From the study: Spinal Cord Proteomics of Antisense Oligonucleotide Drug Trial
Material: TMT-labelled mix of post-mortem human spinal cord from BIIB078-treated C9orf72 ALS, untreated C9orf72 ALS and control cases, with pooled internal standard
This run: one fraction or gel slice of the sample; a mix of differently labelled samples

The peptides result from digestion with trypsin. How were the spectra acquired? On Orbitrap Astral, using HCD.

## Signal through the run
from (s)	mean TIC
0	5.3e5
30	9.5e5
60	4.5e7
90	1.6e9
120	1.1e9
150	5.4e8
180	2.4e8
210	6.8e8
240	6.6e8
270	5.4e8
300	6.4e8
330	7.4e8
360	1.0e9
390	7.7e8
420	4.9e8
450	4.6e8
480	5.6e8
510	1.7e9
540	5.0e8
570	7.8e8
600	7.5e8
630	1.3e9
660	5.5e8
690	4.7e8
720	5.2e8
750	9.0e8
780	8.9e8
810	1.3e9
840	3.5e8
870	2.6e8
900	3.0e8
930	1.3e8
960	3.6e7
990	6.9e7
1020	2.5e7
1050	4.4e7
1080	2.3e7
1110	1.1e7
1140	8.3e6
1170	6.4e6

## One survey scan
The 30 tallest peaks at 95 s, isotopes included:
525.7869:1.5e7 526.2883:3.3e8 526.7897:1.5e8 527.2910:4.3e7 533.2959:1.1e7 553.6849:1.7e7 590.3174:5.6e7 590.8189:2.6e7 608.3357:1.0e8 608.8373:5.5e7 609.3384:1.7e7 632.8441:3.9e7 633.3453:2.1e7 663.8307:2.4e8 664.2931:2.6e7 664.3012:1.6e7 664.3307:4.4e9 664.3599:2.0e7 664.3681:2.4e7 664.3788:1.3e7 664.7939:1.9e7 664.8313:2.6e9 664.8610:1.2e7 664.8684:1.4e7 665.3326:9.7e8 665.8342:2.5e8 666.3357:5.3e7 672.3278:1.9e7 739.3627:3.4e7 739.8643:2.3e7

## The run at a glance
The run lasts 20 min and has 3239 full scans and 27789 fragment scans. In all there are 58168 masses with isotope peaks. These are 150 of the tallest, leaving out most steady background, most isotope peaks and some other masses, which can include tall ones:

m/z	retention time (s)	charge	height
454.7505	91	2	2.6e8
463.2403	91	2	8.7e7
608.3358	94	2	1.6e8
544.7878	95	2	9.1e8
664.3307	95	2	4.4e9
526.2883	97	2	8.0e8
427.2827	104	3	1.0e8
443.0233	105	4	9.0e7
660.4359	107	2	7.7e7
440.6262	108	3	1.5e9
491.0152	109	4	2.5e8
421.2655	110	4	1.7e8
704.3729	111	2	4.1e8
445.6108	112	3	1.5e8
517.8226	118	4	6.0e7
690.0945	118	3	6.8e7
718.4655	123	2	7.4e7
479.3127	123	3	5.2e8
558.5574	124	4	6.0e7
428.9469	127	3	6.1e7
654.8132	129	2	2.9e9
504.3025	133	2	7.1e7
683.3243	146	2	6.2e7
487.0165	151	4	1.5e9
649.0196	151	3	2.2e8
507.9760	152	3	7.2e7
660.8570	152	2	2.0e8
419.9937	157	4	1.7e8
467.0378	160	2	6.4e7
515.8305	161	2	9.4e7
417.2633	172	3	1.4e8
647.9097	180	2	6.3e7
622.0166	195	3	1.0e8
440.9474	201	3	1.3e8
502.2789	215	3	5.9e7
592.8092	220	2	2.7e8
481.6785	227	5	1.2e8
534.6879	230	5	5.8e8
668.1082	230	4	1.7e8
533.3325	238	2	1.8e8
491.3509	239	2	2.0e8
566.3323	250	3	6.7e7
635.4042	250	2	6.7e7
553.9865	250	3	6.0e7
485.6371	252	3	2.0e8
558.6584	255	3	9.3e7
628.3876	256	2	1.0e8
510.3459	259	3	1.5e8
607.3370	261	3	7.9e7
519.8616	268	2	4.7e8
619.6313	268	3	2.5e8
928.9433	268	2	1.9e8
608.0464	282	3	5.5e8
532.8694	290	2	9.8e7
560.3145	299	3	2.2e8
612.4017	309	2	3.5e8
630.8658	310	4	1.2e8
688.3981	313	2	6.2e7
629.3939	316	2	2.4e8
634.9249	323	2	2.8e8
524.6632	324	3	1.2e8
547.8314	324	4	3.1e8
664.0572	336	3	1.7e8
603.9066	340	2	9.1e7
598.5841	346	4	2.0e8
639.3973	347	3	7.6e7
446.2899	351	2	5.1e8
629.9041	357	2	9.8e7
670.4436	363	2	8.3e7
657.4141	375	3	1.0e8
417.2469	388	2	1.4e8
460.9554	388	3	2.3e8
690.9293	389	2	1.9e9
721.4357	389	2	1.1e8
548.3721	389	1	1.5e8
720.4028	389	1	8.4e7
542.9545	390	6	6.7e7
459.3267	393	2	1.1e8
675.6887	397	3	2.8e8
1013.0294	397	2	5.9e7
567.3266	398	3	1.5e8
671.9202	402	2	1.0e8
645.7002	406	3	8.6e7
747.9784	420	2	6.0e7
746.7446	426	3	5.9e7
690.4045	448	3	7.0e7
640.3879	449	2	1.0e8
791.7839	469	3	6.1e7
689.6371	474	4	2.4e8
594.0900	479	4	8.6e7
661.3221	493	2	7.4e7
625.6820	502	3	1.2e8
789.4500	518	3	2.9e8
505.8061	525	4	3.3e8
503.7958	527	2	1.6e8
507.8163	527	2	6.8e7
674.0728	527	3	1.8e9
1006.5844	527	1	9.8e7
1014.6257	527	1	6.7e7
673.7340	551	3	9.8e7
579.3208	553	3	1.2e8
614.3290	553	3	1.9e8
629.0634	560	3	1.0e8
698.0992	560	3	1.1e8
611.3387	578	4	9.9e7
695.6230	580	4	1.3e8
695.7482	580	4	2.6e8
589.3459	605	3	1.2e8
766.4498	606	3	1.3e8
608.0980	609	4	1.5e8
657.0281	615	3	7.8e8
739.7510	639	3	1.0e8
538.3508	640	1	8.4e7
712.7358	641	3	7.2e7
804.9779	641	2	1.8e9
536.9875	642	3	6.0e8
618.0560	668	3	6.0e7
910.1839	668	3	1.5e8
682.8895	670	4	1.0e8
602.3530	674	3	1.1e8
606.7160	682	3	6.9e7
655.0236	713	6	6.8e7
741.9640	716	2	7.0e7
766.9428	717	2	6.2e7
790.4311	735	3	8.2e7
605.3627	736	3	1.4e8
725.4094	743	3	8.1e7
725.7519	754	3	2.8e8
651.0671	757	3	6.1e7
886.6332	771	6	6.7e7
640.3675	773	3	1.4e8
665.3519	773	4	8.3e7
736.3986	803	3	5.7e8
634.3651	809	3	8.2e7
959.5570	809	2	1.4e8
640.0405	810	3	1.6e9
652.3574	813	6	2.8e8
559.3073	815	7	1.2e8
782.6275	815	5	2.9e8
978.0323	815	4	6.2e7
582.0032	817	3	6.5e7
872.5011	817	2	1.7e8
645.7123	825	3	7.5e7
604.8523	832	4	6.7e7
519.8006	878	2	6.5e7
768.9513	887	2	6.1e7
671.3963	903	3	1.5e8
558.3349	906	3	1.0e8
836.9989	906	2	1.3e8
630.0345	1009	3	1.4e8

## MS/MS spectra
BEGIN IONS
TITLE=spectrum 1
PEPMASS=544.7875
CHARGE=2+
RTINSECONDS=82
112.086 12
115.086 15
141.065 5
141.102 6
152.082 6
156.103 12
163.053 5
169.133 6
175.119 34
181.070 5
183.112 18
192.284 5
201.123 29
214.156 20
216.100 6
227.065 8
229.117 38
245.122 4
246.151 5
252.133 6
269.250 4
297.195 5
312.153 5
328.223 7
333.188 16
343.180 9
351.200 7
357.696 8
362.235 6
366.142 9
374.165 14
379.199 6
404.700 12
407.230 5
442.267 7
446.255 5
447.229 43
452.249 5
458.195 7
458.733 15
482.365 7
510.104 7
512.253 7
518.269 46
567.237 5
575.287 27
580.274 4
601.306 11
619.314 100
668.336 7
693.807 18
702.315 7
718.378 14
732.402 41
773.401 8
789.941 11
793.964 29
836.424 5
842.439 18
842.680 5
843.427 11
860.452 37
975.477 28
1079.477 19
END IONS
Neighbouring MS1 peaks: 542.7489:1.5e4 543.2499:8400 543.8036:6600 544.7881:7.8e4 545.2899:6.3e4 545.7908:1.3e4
Suggested sequence: LDQLTANSAR
Chance of being right: 99%
Close rivals: none
Protein: Glial fibrillary acidic protein (GFAP, P14136)
Assignments: 112.086 [R-17 immonium] | 175.119 [y1] | 201.123 [a2] | 229.117 [b2] | 333.188 [y3] | 357.696 [y7-18(2+)] | 374.165 [internal-TANS] | 447.229 [y4] | 452.249 [b4-18] | 518.269 [y5] | 601.306 [y6-18] | 619.314 [y6] | 732.402 [y7] | 842.439 [y8-18] | 843.427 [b8] | 860.452 [y8] | 975.477 [y9]

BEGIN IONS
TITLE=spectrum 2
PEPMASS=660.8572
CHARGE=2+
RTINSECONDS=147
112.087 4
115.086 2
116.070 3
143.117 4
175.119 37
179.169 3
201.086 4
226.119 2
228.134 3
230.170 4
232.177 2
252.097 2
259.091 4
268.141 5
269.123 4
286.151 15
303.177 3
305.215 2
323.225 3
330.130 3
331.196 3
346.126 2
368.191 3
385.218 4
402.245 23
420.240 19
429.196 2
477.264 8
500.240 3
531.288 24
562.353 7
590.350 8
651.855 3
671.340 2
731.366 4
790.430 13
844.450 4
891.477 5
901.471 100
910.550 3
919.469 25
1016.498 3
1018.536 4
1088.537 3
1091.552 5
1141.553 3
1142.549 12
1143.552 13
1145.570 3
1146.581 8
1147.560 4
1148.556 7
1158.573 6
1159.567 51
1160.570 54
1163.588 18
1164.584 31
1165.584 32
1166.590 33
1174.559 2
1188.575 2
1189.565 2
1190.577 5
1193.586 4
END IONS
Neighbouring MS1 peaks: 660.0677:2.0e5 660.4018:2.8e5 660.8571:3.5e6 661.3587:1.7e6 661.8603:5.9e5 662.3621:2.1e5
Suggested sequence: [TMTpro]-DGLAEEVQR
Chance of being right: 99%
Close rivals: none
Protein: Alpha-internexin (INA, Q16352)
Assignments: 112.087 [R-17 immonium] | 175.119 [y1] | 201.086 [internal-AE] | 228.134 [internal-VQ] | 259.091 [internal-EE] | 286.151 [y2-17] | 303.177 [y2] | 305.215 [tag ion] | 330.130 [internal-AEE] | 385.218 [y3-17] | 402.245 [y3] | 420.240 [b1] | 429.196 [internal-AEEV] | 477.264 [b2] | 531.288 [y4] | 562.353 [a3] | 590.350 [b3] | 651.855 [precursor-18(2+)] | 731.366 [y6] | 790.430 [b5] | 844.450 [y7] | 891.477 [a6] | 901.471 [y8] | 919.469 [b6] | 1018.536 [b7]

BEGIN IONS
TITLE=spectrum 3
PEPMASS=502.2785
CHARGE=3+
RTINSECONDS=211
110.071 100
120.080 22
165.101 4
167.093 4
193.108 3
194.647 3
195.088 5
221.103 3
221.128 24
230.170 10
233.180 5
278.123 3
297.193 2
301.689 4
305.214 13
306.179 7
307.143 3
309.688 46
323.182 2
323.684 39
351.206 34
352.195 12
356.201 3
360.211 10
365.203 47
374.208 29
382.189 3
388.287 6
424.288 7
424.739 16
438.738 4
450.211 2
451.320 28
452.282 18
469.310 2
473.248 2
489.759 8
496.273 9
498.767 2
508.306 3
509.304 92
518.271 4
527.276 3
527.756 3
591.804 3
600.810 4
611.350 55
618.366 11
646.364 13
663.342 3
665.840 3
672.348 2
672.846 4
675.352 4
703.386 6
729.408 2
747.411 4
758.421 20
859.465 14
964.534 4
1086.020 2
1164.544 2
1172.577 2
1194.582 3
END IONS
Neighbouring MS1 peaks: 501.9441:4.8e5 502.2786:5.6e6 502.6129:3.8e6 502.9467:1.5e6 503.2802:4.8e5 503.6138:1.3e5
Suggested sequence: [TMTpro]-FGHTFC[Carbamidomethyl]K[TMTpro]
Chance of being right: 99%
Close rivals: none
Protein: Transcriptional activator protein Pur-alpha (PURA, Q00577)
Assignments: 110.071 [H immonium] | 120.080 [F immonium] | 167.093 [internal-GH-28] | 195.088 [internal-GH] | 305.214 [tag ion] | 306.179 [y2(2+)] | 323.684 [b3(2+)] | 365.203 [b4-18(2+)] | 374.208 [b4(2+)] | 424.288 [a1] | 438.738 [b5-18(2+)] | 451.320 [y1] | 452.282 [b1] | 489.759 [y5-18(2+)] | 496.273 [precursor-18(3+)] | 498.767 [y5(2+)] | 509.304 [b2] | 518.271 [y6-18(2+)] | 527.276 [y6(2+)] | 527.756 [b6(2+)] | 611.350 [y2] | 618.366 [a3] | 646.364 [b3] | 747.411 [b4] | 758.421 [y3] | 859.465 [y4]

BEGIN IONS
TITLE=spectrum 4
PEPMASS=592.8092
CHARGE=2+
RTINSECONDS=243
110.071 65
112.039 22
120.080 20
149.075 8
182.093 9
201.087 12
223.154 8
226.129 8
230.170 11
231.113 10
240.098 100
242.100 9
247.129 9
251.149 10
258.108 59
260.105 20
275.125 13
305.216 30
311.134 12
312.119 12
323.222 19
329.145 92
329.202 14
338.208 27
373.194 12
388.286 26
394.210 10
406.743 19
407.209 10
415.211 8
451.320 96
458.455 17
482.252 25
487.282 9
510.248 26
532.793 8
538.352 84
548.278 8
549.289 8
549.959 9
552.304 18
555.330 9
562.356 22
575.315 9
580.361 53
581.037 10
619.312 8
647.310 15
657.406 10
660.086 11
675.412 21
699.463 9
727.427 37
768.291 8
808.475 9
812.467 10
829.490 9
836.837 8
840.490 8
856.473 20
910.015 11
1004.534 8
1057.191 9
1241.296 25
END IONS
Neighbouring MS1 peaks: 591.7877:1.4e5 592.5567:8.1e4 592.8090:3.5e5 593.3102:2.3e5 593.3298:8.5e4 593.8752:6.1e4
Suggested sequence: [Acetyl]-SQAEFEK[TMTpro]
Chance of being right: 99%
Close rivals: none
Protein: Acyl-CoA-binding protein (DBI, P07108)
Assignments: 120.080 [F immonium] | 240.098 [b2-18] | 258.108 [b2] | 305.216 [tag ion] | 311.134 [b3-18] | 312.119 [b3-17] | 329.145 [b3] | 451.320 [y1] | 562.356 [y2-18] | 580.361 [y2] | 727.427 [y3] | 856.473 [y4]

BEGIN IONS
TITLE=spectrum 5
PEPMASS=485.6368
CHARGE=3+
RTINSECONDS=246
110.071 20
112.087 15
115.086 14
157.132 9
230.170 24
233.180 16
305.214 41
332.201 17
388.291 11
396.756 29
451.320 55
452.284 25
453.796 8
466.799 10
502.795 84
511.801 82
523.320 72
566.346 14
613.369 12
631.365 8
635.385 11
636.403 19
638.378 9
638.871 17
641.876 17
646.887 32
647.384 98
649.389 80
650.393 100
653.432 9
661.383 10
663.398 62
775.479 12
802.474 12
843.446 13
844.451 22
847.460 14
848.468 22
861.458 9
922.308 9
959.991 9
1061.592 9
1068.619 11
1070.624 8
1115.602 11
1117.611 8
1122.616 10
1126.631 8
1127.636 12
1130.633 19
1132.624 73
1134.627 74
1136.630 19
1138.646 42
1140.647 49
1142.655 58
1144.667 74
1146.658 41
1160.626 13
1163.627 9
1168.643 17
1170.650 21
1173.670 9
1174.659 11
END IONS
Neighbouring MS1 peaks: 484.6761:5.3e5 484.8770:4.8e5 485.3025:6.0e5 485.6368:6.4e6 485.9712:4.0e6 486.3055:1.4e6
Suggested sequence: [TMTpro]-FAIRPDK[TMTpro]
Chance of being right: 99%
Close rivals: none
Protein: NADH-cytochrome b5 reductase 3 (CYB5R3, P00387)
Assignments: 112.087 [R-17 immonium] | 305.214 [tag ion] | 332.201 [y3(2+)] | 396.756 [b4(2+)] | 451.320 [y1] | 452.284 [b1] | 466.799 [y5(2+)] | 502.795 [b6(2+)] | 523.320 [b2] | 566.346 [y2] | 636.403 [b3] | 663.398 [y3] | 775.479 [b4-17] | 802.474 [y4-17]

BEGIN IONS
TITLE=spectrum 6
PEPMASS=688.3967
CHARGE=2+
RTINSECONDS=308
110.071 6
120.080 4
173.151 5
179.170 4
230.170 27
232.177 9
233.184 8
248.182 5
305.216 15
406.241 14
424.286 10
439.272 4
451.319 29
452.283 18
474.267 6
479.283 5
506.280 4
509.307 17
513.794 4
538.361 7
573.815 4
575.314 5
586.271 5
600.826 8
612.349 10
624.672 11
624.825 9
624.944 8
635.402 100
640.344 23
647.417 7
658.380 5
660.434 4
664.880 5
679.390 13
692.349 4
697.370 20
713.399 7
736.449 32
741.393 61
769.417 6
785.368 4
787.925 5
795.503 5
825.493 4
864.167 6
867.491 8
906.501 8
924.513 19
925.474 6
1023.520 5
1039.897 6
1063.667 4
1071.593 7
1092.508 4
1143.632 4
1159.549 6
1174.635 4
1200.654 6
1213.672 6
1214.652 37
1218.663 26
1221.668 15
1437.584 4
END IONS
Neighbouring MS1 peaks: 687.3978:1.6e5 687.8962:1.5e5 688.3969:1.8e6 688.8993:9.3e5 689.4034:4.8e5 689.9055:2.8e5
Suggested sequence: [TMTpro]-FGMTPSK[TMTpro]
Chance of being right: 99%
Close rivals: none
Protein: Transitional endoplasmic reticulum ATPase (VCP, P55072)
Assignments: 120.080 [F immonium] | 305.216 [tag ion] | 424.286 [a1] | 451.319 [y1] | 452.283 [b1] | 509.307 [b2] | 612.349 [a3] | 635.402 [y3] | 640.344 [b3] | 679.390 [precursor-18(2+)] | 713.399 [a4] | 736.449 [y4] | 741.393 [b4] | 867.491 [y5] | 906.501 [y6-18] | 924.513 [y6] | 925.474 [b6]

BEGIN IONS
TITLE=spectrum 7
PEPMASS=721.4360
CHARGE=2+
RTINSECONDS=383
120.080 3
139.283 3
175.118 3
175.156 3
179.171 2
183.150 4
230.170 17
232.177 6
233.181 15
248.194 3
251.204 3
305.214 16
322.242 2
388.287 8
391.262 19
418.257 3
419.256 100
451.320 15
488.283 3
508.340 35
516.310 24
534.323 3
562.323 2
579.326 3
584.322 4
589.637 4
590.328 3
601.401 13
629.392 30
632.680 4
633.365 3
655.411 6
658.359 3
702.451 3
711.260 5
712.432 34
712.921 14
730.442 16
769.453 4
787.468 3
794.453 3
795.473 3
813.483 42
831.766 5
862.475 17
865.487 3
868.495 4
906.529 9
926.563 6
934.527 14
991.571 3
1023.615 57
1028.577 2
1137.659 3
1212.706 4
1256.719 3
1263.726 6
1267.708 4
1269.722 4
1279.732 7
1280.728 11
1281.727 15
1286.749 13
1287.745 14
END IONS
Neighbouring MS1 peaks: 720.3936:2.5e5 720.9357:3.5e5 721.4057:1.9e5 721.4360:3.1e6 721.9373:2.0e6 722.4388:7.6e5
Suggested sequence: [TMTpro]-NPITGFGK[TMTpro]
Chance of being right: 99%
Close rivals: none
Protein: Isoform 1 of Four and a half LIM domains protein 1 (FHL1, Q13642-1) (or a close relative)
Assignments: 120.080 [F immonium] | 305.214 [tag ion] | 391.262 [a1] | 419.256 [b1] | 451.320 [y1] | 508.340 [y2] | 516.310 [b2] | 601.401 [a3] | 629.392 [b3] | 655.411 [y3] | 702.451 [a4] | 712.432 [y4] | 712.921 [precursor-17(2+)] | 730.442 [b4] | 769.453 [b5-18] | 787.468 [b5] | 795.473 [y5-18] | 813.483 [y5] | 926.563 [y6] | 934.527 [b6] | 1023.615 [y7]

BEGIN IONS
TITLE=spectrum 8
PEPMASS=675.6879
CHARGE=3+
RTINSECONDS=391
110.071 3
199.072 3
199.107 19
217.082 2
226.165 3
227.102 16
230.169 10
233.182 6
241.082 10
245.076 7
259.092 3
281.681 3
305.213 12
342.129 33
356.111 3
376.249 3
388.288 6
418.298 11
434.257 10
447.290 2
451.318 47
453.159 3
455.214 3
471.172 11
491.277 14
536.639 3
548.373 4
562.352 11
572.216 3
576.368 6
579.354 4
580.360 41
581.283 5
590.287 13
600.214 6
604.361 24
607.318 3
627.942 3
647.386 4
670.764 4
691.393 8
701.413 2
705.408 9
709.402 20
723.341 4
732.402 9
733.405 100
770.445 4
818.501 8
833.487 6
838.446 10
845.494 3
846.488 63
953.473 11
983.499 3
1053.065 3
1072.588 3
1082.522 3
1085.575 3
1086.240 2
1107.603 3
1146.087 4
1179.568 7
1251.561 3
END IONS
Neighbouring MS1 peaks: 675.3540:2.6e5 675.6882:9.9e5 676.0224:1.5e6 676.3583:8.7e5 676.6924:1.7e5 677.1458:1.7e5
Suggested sequence: [TMTpro]-EGLELPEDEEEK[TMTpro]
Chance of being right: 99%
Close rivals: none
Protein: Heat shock protein HSP 90-alpha (HSP90AA1, P07900) (or a close relative)
Assignments: 199.107 [internal-PE-28] | 217.082 [internal-ED-28] | 226.165 [y1(2+)] | 227.102 [internal-PE] | 241.082 [internal-EE-18] | 245.076 [internal-ED] | 259.092 [internal-EE] | 281.681 [y2-18(2+)] | 305.213 [tag ion] | 342.129 [internal-PED] | 434.257 [b1] | 451.318 [y1] | 455.214 [internal-LPED] | 471.172 [internal-PEDE] | 491.277 [b2] | 562.352 [y2-18] | 576.368 [a3] | 580.360 [y2] | 581.283 [y7-18(2+)] | 590.287 [y7(2+)] | 600.214 [internal-PEDEE] | 604.361 [b3] | 691.393 [y3-18] | 705.408 [a4] | 709.402 [y3] | 733.405 [b4] | 838.446 [y4] | 846.488 [b5] | 953.473 [y5] | 1072.588 [b7] | 1082.522 [y6] | 1179.568 [y7]

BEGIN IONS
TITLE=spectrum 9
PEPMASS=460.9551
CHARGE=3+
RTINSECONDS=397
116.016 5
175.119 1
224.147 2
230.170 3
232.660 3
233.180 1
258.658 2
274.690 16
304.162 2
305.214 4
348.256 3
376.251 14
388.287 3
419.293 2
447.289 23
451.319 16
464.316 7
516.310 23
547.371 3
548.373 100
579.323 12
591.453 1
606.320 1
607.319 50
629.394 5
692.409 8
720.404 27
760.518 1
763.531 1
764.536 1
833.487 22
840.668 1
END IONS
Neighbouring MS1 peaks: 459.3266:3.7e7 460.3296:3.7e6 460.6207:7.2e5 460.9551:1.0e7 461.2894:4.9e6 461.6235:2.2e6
Suggested sequence: [TMTpro]-AAC[Carbamidomethyl]LLPK[TMTpro]
Chance of being right: 99%
Close rivals: none
Protein: Albumin (ALB, P02768)
Assignments: 274.690 [y2(2+)] | 305.214 [tag ion] | 348.256 [a1] | 376.251 [b1] | 419.293 [a2] | 447.289 [b2] | 451.319 [y1] | 548.373 [y2] | 579.323 [a3] | 607.319 [b3] | 692.409 [a4] | 720.404 [b4] | 833.487 [b5]

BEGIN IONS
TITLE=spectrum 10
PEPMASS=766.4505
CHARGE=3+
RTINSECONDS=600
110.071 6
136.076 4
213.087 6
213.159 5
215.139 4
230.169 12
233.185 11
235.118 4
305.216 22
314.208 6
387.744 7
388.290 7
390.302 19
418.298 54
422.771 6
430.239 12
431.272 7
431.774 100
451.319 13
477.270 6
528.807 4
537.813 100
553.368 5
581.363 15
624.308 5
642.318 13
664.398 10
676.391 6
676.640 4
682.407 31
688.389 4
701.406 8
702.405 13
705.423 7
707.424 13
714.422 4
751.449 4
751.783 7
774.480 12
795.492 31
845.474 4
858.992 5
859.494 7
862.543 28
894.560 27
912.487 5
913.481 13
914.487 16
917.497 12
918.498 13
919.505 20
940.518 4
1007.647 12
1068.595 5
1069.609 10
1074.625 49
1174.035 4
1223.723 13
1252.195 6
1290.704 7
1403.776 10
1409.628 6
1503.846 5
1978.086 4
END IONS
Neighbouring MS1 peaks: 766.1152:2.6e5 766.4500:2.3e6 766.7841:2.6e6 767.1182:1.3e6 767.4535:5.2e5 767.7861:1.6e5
Suggested sequence: [TMTpro]-LYTLVLTDPDAPSRK[TMTpro]
Chance of being right: 99%
Close rivals: none
Protein: Phosphatidylethanolamine-binding protein 1 (PEBP1, P30086)
Assignments: 136.076 [Y immonium] | 213.087 [internal-DP] | 213.159 [internal-LV] | 215.139 [internal-TL] | 305.216 [tag ion] | 314.208 [internal-TLV] | 387.744 [y4-17(2+)] | 390.302 [a1] | 418.298 [b1] | 422.771 [y5-18(2+)] | 431.774 [y5(2+)] | 451.319 [y1] | 477.270 [internal-YTLV] | 528.807 [y7-18(2+)] | 537.813 [y7(2+)] | 553.368 [a2] | 581.363 [b2] | 624.308 [internal-PDAPSR] | 664.398 [b3-18] | 682.407 [b3] | 774.480 [y4-17] | 795.492 [b4] | 858.992 [y13(2+)] | 859.494 [y13(2+) iso1] | 862.543 [y5] | 894.560 [b5] | 940.518 [y14(2+)] | 1007.647 [b6] | 1074.625 [y7] | 1223.723 [b8] | 1290.704 [y9] | 1403.776 [y10]

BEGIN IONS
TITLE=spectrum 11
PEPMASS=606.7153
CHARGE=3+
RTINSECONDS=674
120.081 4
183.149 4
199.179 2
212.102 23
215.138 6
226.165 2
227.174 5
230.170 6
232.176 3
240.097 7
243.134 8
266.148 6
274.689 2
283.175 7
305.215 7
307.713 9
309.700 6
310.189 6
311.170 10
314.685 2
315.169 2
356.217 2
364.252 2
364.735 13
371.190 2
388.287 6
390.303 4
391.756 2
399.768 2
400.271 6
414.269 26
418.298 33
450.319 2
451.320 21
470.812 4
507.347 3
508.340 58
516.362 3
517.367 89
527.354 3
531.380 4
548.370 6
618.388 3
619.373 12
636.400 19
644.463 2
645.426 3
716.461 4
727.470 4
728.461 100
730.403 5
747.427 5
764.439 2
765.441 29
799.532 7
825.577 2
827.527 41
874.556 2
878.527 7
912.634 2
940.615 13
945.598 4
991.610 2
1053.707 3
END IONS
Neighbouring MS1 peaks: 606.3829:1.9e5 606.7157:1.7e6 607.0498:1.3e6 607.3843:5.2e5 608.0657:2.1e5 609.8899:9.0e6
Suggested sequence: [TMTpro]-IVPNVLLEQGK[TMTpro]
Chance of being right: 99%
Close rivals: none
Protein: Citrate synthase, mitochondrial (CS, O75390)
Assignments: 199.179 [internal-LL-28] | 212.102 [internal-PN] | 215.138 [internal-LE-28] | 226.165 [y1(2+)] | 227.174 [internal-LL] | 243.134 [internal-LE] | 305.215 [tag ion] | 310.189 [y3-17(2+)] | 311.170 [internal-VPN] | 356.217 [internal-LLE] | 371.190 [internal-LEQ] | 390.303 [a1] | 418.298 [b1] | 451.320 [y1] | 508.340 [y2] | 517.367 [b2] | 618.388 [y3-18] | 619.373 [y3-17] | 636.400 [y3] | 728.461 [b4] | 747.427 [y4-18] | 765.441 [y4] | 799.532 [a5] | 827.527 [b5] | 878.527 [y5] | 940.615 [b6] | 991.610 [y6] | 1053.707 [b7]

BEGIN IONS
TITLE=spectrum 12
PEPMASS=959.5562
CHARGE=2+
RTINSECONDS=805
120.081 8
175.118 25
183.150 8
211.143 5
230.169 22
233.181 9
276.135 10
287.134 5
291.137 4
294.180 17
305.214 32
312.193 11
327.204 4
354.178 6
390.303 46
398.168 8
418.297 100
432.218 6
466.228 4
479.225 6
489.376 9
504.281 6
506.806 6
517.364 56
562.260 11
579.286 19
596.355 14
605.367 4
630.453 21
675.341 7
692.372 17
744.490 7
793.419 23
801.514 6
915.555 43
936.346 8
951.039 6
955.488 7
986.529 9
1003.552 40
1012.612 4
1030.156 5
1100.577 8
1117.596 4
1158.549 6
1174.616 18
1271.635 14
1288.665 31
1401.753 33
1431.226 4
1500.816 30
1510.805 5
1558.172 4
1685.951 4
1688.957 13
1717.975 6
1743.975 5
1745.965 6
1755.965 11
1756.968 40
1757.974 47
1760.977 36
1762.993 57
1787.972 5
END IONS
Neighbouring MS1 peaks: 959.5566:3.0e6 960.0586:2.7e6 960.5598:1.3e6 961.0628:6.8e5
Suggested sequence: [TMTpro]-LVINGNPITIFQER
Chance of being right: 99%
Close rivals: none
Protein: Glyceraldehyde-3-phosphate dehydrogenase (GAPDH, P04406)
Assignments: 120.081 [F immonium] | 175.118 [y1] | 183.150 [internal-PI-28] | 211.143 [internal-PI] | 276.135 [internal-FQ] | 287.134 [y2-17] | 294.180 [internal-PIT-18] | 305.214 [tag ion] | 312.193 [internal-PIT] | 327.204 [internal-VIN] | 390.303 [a1] | 418.297 [b1] | 432.218 [y3] | 489.376 [a2] | 517.364 [b2] | 562.260 [y4-17] | 579.286 [y4] | 630.453 [b3] | 675.341 [y5-17] | 692.372 [y5] | 744.490 [b4] | 793.419 [y6] | 801.514 [b5] | 915.555 [b6] | 951.039 [precursor-17(2+)] | 986.529 [y8-17] | 1003.552 [y8] | 1012.612 [b7] | 1100.577 [y9-17] | 1117.596 [y9] | 1174.616 [y10] | 1271.635 [y11-17] | 1288.665 [y11] | 1401.753 [y12] | 1500.816 [y13] | 1743.975 [b13]

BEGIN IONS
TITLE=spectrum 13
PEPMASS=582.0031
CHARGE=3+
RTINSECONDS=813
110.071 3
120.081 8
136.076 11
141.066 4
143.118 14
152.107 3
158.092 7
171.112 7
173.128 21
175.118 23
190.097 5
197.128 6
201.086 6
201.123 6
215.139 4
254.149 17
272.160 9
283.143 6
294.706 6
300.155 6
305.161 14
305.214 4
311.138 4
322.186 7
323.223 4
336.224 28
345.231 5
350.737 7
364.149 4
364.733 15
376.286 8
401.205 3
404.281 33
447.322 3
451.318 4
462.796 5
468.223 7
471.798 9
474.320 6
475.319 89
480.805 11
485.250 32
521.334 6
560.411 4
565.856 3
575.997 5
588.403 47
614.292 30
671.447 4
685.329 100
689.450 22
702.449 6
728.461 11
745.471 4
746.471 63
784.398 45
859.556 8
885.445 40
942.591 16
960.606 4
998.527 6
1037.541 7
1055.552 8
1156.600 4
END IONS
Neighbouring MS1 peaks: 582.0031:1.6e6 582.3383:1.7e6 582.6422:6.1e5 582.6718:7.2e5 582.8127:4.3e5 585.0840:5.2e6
Suggested sequence: [TMTpro]-VALTGLTVAEYFR
Chance of being right: 99%
Close rivals: none
Protein: ATP synthase F(1) complex subunit beta, mitochondrial (ATP5F1B, P06576)
Assignments: 120.081 [F immonium] | 136.076 [Y immonium] | 143.118 [internal-GL-28] | 158.092 [y1-17] | 171.112 [internal-GL] | 173.128 [internal-TV-28] | 175.118 [y1] | 197.128 [internal-LT-18] | 201.086 [internal-AE] | 201.123 [internal-TV] | 215.139 [internal-LT] | 254.149 [internal-LTG-18] | 272.160 [internal-LTG] | 283.143 [internal-YF-28] | 300.155 [internal-VAE] | 305.161 [y2-17] | 305.214 [tag ion] | 311.138 [internal-YF] | 322.186 [y2] | 364.149 [internal-AEY] | 376.286 [a1] | 401.205 [internal-TVAE] | 404.281 [b1] | 447.322 [a2] | 468.223 [y3-17] | 475.319 [b2] | 485.250 [y3] | 560.411 [a3] | 575.997 [precursor-18(3+)] | 588.403 [b3] | 614.292 [y4] | 685.329 [y5] | 689.450 [b4] | 728.461 [b5-18] | 746.471 [b5] | 784.398 [y6] | 859.556 [b6] | 885.445 [y7] | 942.591 [b7-18] | 960.606 [b7] | 998.527 [y8] | 1037.541 [y9-18] | 1055.552 [y9] | 1156.600 [y10]

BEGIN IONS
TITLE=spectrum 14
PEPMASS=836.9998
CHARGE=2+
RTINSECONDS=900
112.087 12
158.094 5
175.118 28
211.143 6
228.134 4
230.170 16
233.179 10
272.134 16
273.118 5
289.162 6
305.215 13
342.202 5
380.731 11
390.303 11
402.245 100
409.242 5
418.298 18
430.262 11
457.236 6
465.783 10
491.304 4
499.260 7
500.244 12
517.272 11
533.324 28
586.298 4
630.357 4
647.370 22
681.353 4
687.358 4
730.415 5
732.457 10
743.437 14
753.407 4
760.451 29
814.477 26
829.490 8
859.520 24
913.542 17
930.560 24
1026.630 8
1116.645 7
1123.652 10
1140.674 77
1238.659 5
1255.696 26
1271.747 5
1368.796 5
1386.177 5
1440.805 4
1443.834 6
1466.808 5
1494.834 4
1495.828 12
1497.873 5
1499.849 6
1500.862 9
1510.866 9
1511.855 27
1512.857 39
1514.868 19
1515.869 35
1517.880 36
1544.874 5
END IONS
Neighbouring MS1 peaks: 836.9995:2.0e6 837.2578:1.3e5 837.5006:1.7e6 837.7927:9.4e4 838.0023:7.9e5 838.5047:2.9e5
Suggested sequence: [TMTpro]-LDNLVAILDINR
Chance of being right: 99%
Close rivals: none
Protein: Transketolase (TKT, P29401)
Assignments: 112.087 [R-17 immonium] | 158.094 [y1-17] | 175.118 [y1] | 228.134 [internal-NL] | 272.134 [y2-17] | 289.162 [y2] | 305.215 [tag ion] | 342.202 [internal-ILD] | 390.303 [a1] | 402.245 [y3] | 418.298 [b1] | 499.260 [y4-18] | 500.244 [y4-17] | 517.272 [y4] | 533.324 [b2] | 630.357 [y5] | 647.370 [b3] | 732.457 [a4] | 743.437 [y6] | 760.451 [b4] | 814.477 [y7] | 859.520 [b5] | 913.542 [y8] | 930.560 [b6] | 1026.630 [y9] | 1123.652 [y10-17] | 1140.674 [y10] | 1238.659 [y11-17] | 1255.696 [y11] | 1271.747 [b9]

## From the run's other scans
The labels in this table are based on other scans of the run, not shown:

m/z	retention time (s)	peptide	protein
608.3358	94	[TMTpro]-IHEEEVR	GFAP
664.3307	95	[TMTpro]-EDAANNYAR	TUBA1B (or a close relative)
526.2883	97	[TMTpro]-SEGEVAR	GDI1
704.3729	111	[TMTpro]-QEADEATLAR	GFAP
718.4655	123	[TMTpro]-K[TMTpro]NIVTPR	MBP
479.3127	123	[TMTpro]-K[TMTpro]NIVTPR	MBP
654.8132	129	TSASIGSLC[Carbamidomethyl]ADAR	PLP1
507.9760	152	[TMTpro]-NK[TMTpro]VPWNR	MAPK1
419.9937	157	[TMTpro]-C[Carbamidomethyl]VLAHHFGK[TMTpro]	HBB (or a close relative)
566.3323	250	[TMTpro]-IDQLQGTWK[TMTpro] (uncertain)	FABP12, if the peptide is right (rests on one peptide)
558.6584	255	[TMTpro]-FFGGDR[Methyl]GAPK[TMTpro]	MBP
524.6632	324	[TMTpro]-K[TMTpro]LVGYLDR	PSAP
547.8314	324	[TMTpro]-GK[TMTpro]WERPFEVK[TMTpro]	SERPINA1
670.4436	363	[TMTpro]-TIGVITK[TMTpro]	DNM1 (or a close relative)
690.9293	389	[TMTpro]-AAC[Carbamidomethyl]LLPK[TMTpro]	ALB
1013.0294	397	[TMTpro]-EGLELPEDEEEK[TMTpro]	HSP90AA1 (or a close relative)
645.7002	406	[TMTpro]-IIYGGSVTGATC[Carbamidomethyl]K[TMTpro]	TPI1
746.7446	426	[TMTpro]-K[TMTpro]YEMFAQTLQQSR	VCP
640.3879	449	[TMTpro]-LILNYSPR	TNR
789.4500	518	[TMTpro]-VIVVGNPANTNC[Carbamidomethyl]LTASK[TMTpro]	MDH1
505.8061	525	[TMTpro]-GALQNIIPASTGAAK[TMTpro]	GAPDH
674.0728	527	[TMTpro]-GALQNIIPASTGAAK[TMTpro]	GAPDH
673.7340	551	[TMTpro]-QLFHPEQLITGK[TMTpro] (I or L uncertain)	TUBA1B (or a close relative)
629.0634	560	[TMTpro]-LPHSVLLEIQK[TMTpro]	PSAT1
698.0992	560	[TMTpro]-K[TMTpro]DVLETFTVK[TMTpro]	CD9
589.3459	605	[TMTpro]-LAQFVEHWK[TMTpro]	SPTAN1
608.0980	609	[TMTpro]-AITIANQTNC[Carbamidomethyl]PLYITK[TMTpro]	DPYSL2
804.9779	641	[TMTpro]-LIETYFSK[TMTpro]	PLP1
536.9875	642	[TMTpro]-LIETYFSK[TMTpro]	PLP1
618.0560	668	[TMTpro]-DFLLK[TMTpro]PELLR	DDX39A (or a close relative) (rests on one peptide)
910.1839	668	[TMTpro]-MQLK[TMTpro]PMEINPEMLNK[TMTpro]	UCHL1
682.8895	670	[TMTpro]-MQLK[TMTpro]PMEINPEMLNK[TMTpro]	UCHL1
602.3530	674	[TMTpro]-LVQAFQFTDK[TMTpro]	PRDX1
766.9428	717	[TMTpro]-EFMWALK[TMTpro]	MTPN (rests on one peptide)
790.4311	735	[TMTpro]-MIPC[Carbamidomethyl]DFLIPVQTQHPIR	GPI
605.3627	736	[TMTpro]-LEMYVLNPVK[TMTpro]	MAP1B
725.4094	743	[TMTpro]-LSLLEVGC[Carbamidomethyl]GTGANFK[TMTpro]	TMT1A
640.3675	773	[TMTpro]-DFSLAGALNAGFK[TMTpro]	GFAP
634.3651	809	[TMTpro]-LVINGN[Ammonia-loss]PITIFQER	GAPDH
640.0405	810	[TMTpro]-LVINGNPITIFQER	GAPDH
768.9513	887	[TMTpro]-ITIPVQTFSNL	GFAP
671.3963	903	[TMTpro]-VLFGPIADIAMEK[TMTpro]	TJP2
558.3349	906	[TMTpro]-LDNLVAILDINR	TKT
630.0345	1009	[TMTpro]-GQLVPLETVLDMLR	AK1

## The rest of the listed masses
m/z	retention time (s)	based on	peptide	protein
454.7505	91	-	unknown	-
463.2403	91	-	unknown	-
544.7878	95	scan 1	LDQLTANSAR	GFAP
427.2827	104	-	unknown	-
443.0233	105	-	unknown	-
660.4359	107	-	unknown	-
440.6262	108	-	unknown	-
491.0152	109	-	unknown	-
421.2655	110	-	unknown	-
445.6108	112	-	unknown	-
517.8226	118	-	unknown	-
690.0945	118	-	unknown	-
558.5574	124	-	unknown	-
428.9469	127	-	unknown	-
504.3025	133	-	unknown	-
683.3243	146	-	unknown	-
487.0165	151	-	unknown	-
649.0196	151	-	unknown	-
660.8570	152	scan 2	[TMTpro]-DGLAEEVQR	INA
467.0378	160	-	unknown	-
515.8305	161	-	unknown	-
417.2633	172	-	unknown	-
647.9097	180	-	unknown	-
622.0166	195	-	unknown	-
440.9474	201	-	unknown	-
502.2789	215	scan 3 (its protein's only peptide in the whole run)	[TMTpro]-FGHTFC[Carbamidomethyl]K[TMTpro]	PURA (rests on one peptide)
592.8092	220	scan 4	[Acetyl]-SQAEFEK[TMTpro]	DBI
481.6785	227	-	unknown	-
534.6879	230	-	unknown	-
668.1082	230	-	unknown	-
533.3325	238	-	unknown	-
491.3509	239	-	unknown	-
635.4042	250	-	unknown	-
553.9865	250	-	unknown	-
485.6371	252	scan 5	[TMTpro]-FAIRPDK[TMTpro]	CYB5R3
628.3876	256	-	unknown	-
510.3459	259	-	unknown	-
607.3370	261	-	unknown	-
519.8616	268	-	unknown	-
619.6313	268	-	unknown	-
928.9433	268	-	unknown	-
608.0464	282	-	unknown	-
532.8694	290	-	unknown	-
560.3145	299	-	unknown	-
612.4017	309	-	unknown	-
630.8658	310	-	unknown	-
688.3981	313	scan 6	[TMTpro]-FGMTPSK[TMTpro]	VCP
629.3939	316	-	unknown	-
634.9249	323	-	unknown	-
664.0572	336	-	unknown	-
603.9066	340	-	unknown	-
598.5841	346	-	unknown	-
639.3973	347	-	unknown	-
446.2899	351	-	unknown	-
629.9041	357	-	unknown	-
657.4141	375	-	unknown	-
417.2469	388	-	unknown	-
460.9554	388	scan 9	[TMTpro]-AAC[Carbamidomethyl]LLPK[TMTpro]	ALB
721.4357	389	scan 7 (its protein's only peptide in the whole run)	[TMTpro]-NPITGFGK[TMTpro]	FHL1 (or a close relative) (rests on one peptide)
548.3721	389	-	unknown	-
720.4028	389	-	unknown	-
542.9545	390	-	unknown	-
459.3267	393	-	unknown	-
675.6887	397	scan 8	[TMTpro]-EGLELPEDEEEK[TMTpro]	HSP90AA1 (or a close relative)
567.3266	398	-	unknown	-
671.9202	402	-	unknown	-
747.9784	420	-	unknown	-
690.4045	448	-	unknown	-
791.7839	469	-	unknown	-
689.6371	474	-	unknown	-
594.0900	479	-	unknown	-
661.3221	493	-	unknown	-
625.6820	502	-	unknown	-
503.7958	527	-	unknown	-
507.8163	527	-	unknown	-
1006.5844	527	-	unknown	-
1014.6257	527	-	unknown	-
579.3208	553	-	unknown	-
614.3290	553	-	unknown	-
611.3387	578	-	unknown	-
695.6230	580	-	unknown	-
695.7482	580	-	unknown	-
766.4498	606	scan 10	[TMTpro]-LYTLVLTDPDAPSRK[TMTpro]	PEBP1
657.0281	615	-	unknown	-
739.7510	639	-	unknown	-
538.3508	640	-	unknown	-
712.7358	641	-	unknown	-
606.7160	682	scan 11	[TMTpro]-IVPNVLLEQGK[TMTpro]	CS
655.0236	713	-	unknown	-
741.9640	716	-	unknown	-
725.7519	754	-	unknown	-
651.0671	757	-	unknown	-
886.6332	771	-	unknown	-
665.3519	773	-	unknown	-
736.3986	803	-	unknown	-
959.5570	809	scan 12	[TMTpro]-LVINGNPITIFQER	GAPDH
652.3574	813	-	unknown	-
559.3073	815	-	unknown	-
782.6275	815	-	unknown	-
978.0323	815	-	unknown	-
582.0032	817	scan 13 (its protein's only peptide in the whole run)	[TMTpro]-VALTGLTVAEYFR	ATP5F1B (rests on one peptide)
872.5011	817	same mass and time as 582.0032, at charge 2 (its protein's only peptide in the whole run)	[TMTpro]-VALTGLTVAEYFR	ATP5F1B (rests on one peptide)
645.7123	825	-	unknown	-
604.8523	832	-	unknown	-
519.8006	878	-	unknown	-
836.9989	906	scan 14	[TMTpro]-LDNLVAILDINR	TKT

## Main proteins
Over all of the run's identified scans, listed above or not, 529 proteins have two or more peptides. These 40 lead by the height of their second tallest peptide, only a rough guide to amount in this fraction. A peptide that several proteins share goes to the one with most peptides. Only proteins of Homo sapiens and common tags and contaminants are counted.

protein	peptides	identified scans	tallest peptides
Myelin proteolipid protein (PLP1, P60201)	11	57	2.9e9 1.8e9 2.3e7
Glyceraldehyde-3-phosphate dehydrogenase (GAPDH, P04406)	11	51	1.8e9 1.6e9 1.1e9
Glial fibrillary acidic protein (GFAP, P14136)	39	57	1.1e9 9.1e8 4.1e8
Phosphatidylethanolamine-binding protein 1 (PEBP1, P30086)	5	12	1.8e8 1.3e8 1.2e7
Tubulin alpha-1B chain (TUBA1B, P68363) (or a close relative)	18	34	4.4e9 9.8e7 5.9e7
Myelin basic protein (MBP, P02686)	20	33	9.3e7 7.4e7 3.9e7
Transitional endoplasmic reticulum ATPase (VCP, P55072)	6	13	6.2e7 5.9e7 2.0e6
Glucose-6-phosphate isomerase (GPI, P06744)	5	13	8.2e7 5.4e7 1.6e6
Annexin A1 (ANXA1, P04083)	4	7	5.9e7 5.0e7 1.1e6
Transketolase (TKT, P29401)	5	18	1.3e8 3.9e7 1.5e7
Plectin (PLEC, Q15149)	27	32	5.3e7 3.8e7 1.2e7
Spectrin alpha chain, non-erythrocytic 1 (SPTAN1, Q13813)	20	28	1.2e8 3.6e7 2.3e7
Cytoplasmic dynein 1 heavy chain 1 (DYNC1H1, Q14204)	14	27	4.2e7 3.5e7 5.5e6
Tenascin-R (TNR, Q92752)	6	9	1.0e8 3.2e7 1.6e6
Hemoglobin subunit beta (HBB, P68871)	15	22	1.7e8 2.7e7 1.7e7
Trifunctional enzyme subunit alpha, mitochondrial (HADHA, P40939)	9	12	4.2e7 2.7e7 2.3e6
Peroxiredoxin-2 (PRDX2, P32119)	4	10	5.4e8 2.7e7 2.5e6
Rab GDP dissociation inhibitor alpha (GDI1, P31150)	12	14	8.0e8 2.6e7 8.9e6
Argininosuccinate synthase (ASS1, P00966)	4	5	3.0e7 2.6e7 4.4e5
Microtubule-associated protein 1B (MAP1B, P46821)	12	21	1.4e8 2.5e7 4.5e6
Alpha-aminoadipic semialdehyde dehydrogenase (ALDH7A1, P49419)	7	15	3.8e7 2.4e7 4.1e6
Hemoglobin subunit alpha (HBA1, P69905)	17	24	2.4e7 2.3e7 1.4e7
Heat shock protein HSP 90-alpha (HSP90AA1, P07900)	9	15	2.8e8 2.3e7 1.2e7
Synaptic vesicle membrane protein VAT-1 homolog (VAT1, Q99536)	5	8	3.5e7 2.3e7 5.5e5
Ankyrin-2 (ANK2, Q01484)	9	13	3.1e7 2.2e7 1.8e7
Citrate synthase, mitochondrial (CS, O75390)	3	6	6.9e7 2.2e7 3.7e5
Copine-6 (CPNE6, O95741)	2	4	3.1e7 2.2e7
2',3'-cyclic-nucleotide 3'-phosphodiesterase (CNP, P09543)	10	14	3.3e7 1.8e7 2.2e6
Protein S100-B (S100B, P04271)	7	13	3.2e7 1.6e7 7.3e5
Alpha-2-macroglobulin (A2M, P01023)	6	11	1.9e7 1.6e7 5.3e6
ATP-dependent 6-phosphofructokinase, muscle type (PFKM, P08237)	3	7	3.6e7 1.6e7 1.3e5
Filamin-C (FLNC, Q14315)	8	12	4.5e7 1.5e7 3.7e6
Aldehyde dehydrogenase, mitochondrial (ALDH2, P05091)	2	9	4.9e7 1.5e7
Calcium-binding protein 39-like (CAB39L, Q9H9S4)	5	5	3.7e7 1.5e7 1.2e6
Albumin (ALB, P02768)	13	18	1.9e9 1.4e7 2.7e6
Protein-arginine deiminase type-2 (PADI2, Q9Y2J8)	4	5	2.9e7 1.4e7 5.1e5
Phosphoserine aminotransferase (PSAT1, Q9Y617)	5	9	1.0e8 1.2e7 4.7e5
Lethal(2) giant larvae protein homolog 1 (LLGL1, Q15334)	4	5	2.2e7 1.2e7 1.1e7
L-lactate dehydrogenase B chain (LDHB, P07195)	7	13	3.2e7 1.1e7 2.1e6
Neurofilament medium polypeptide (NEFM, P07197)	15	18	3.4e7 1.0e7 9.4e6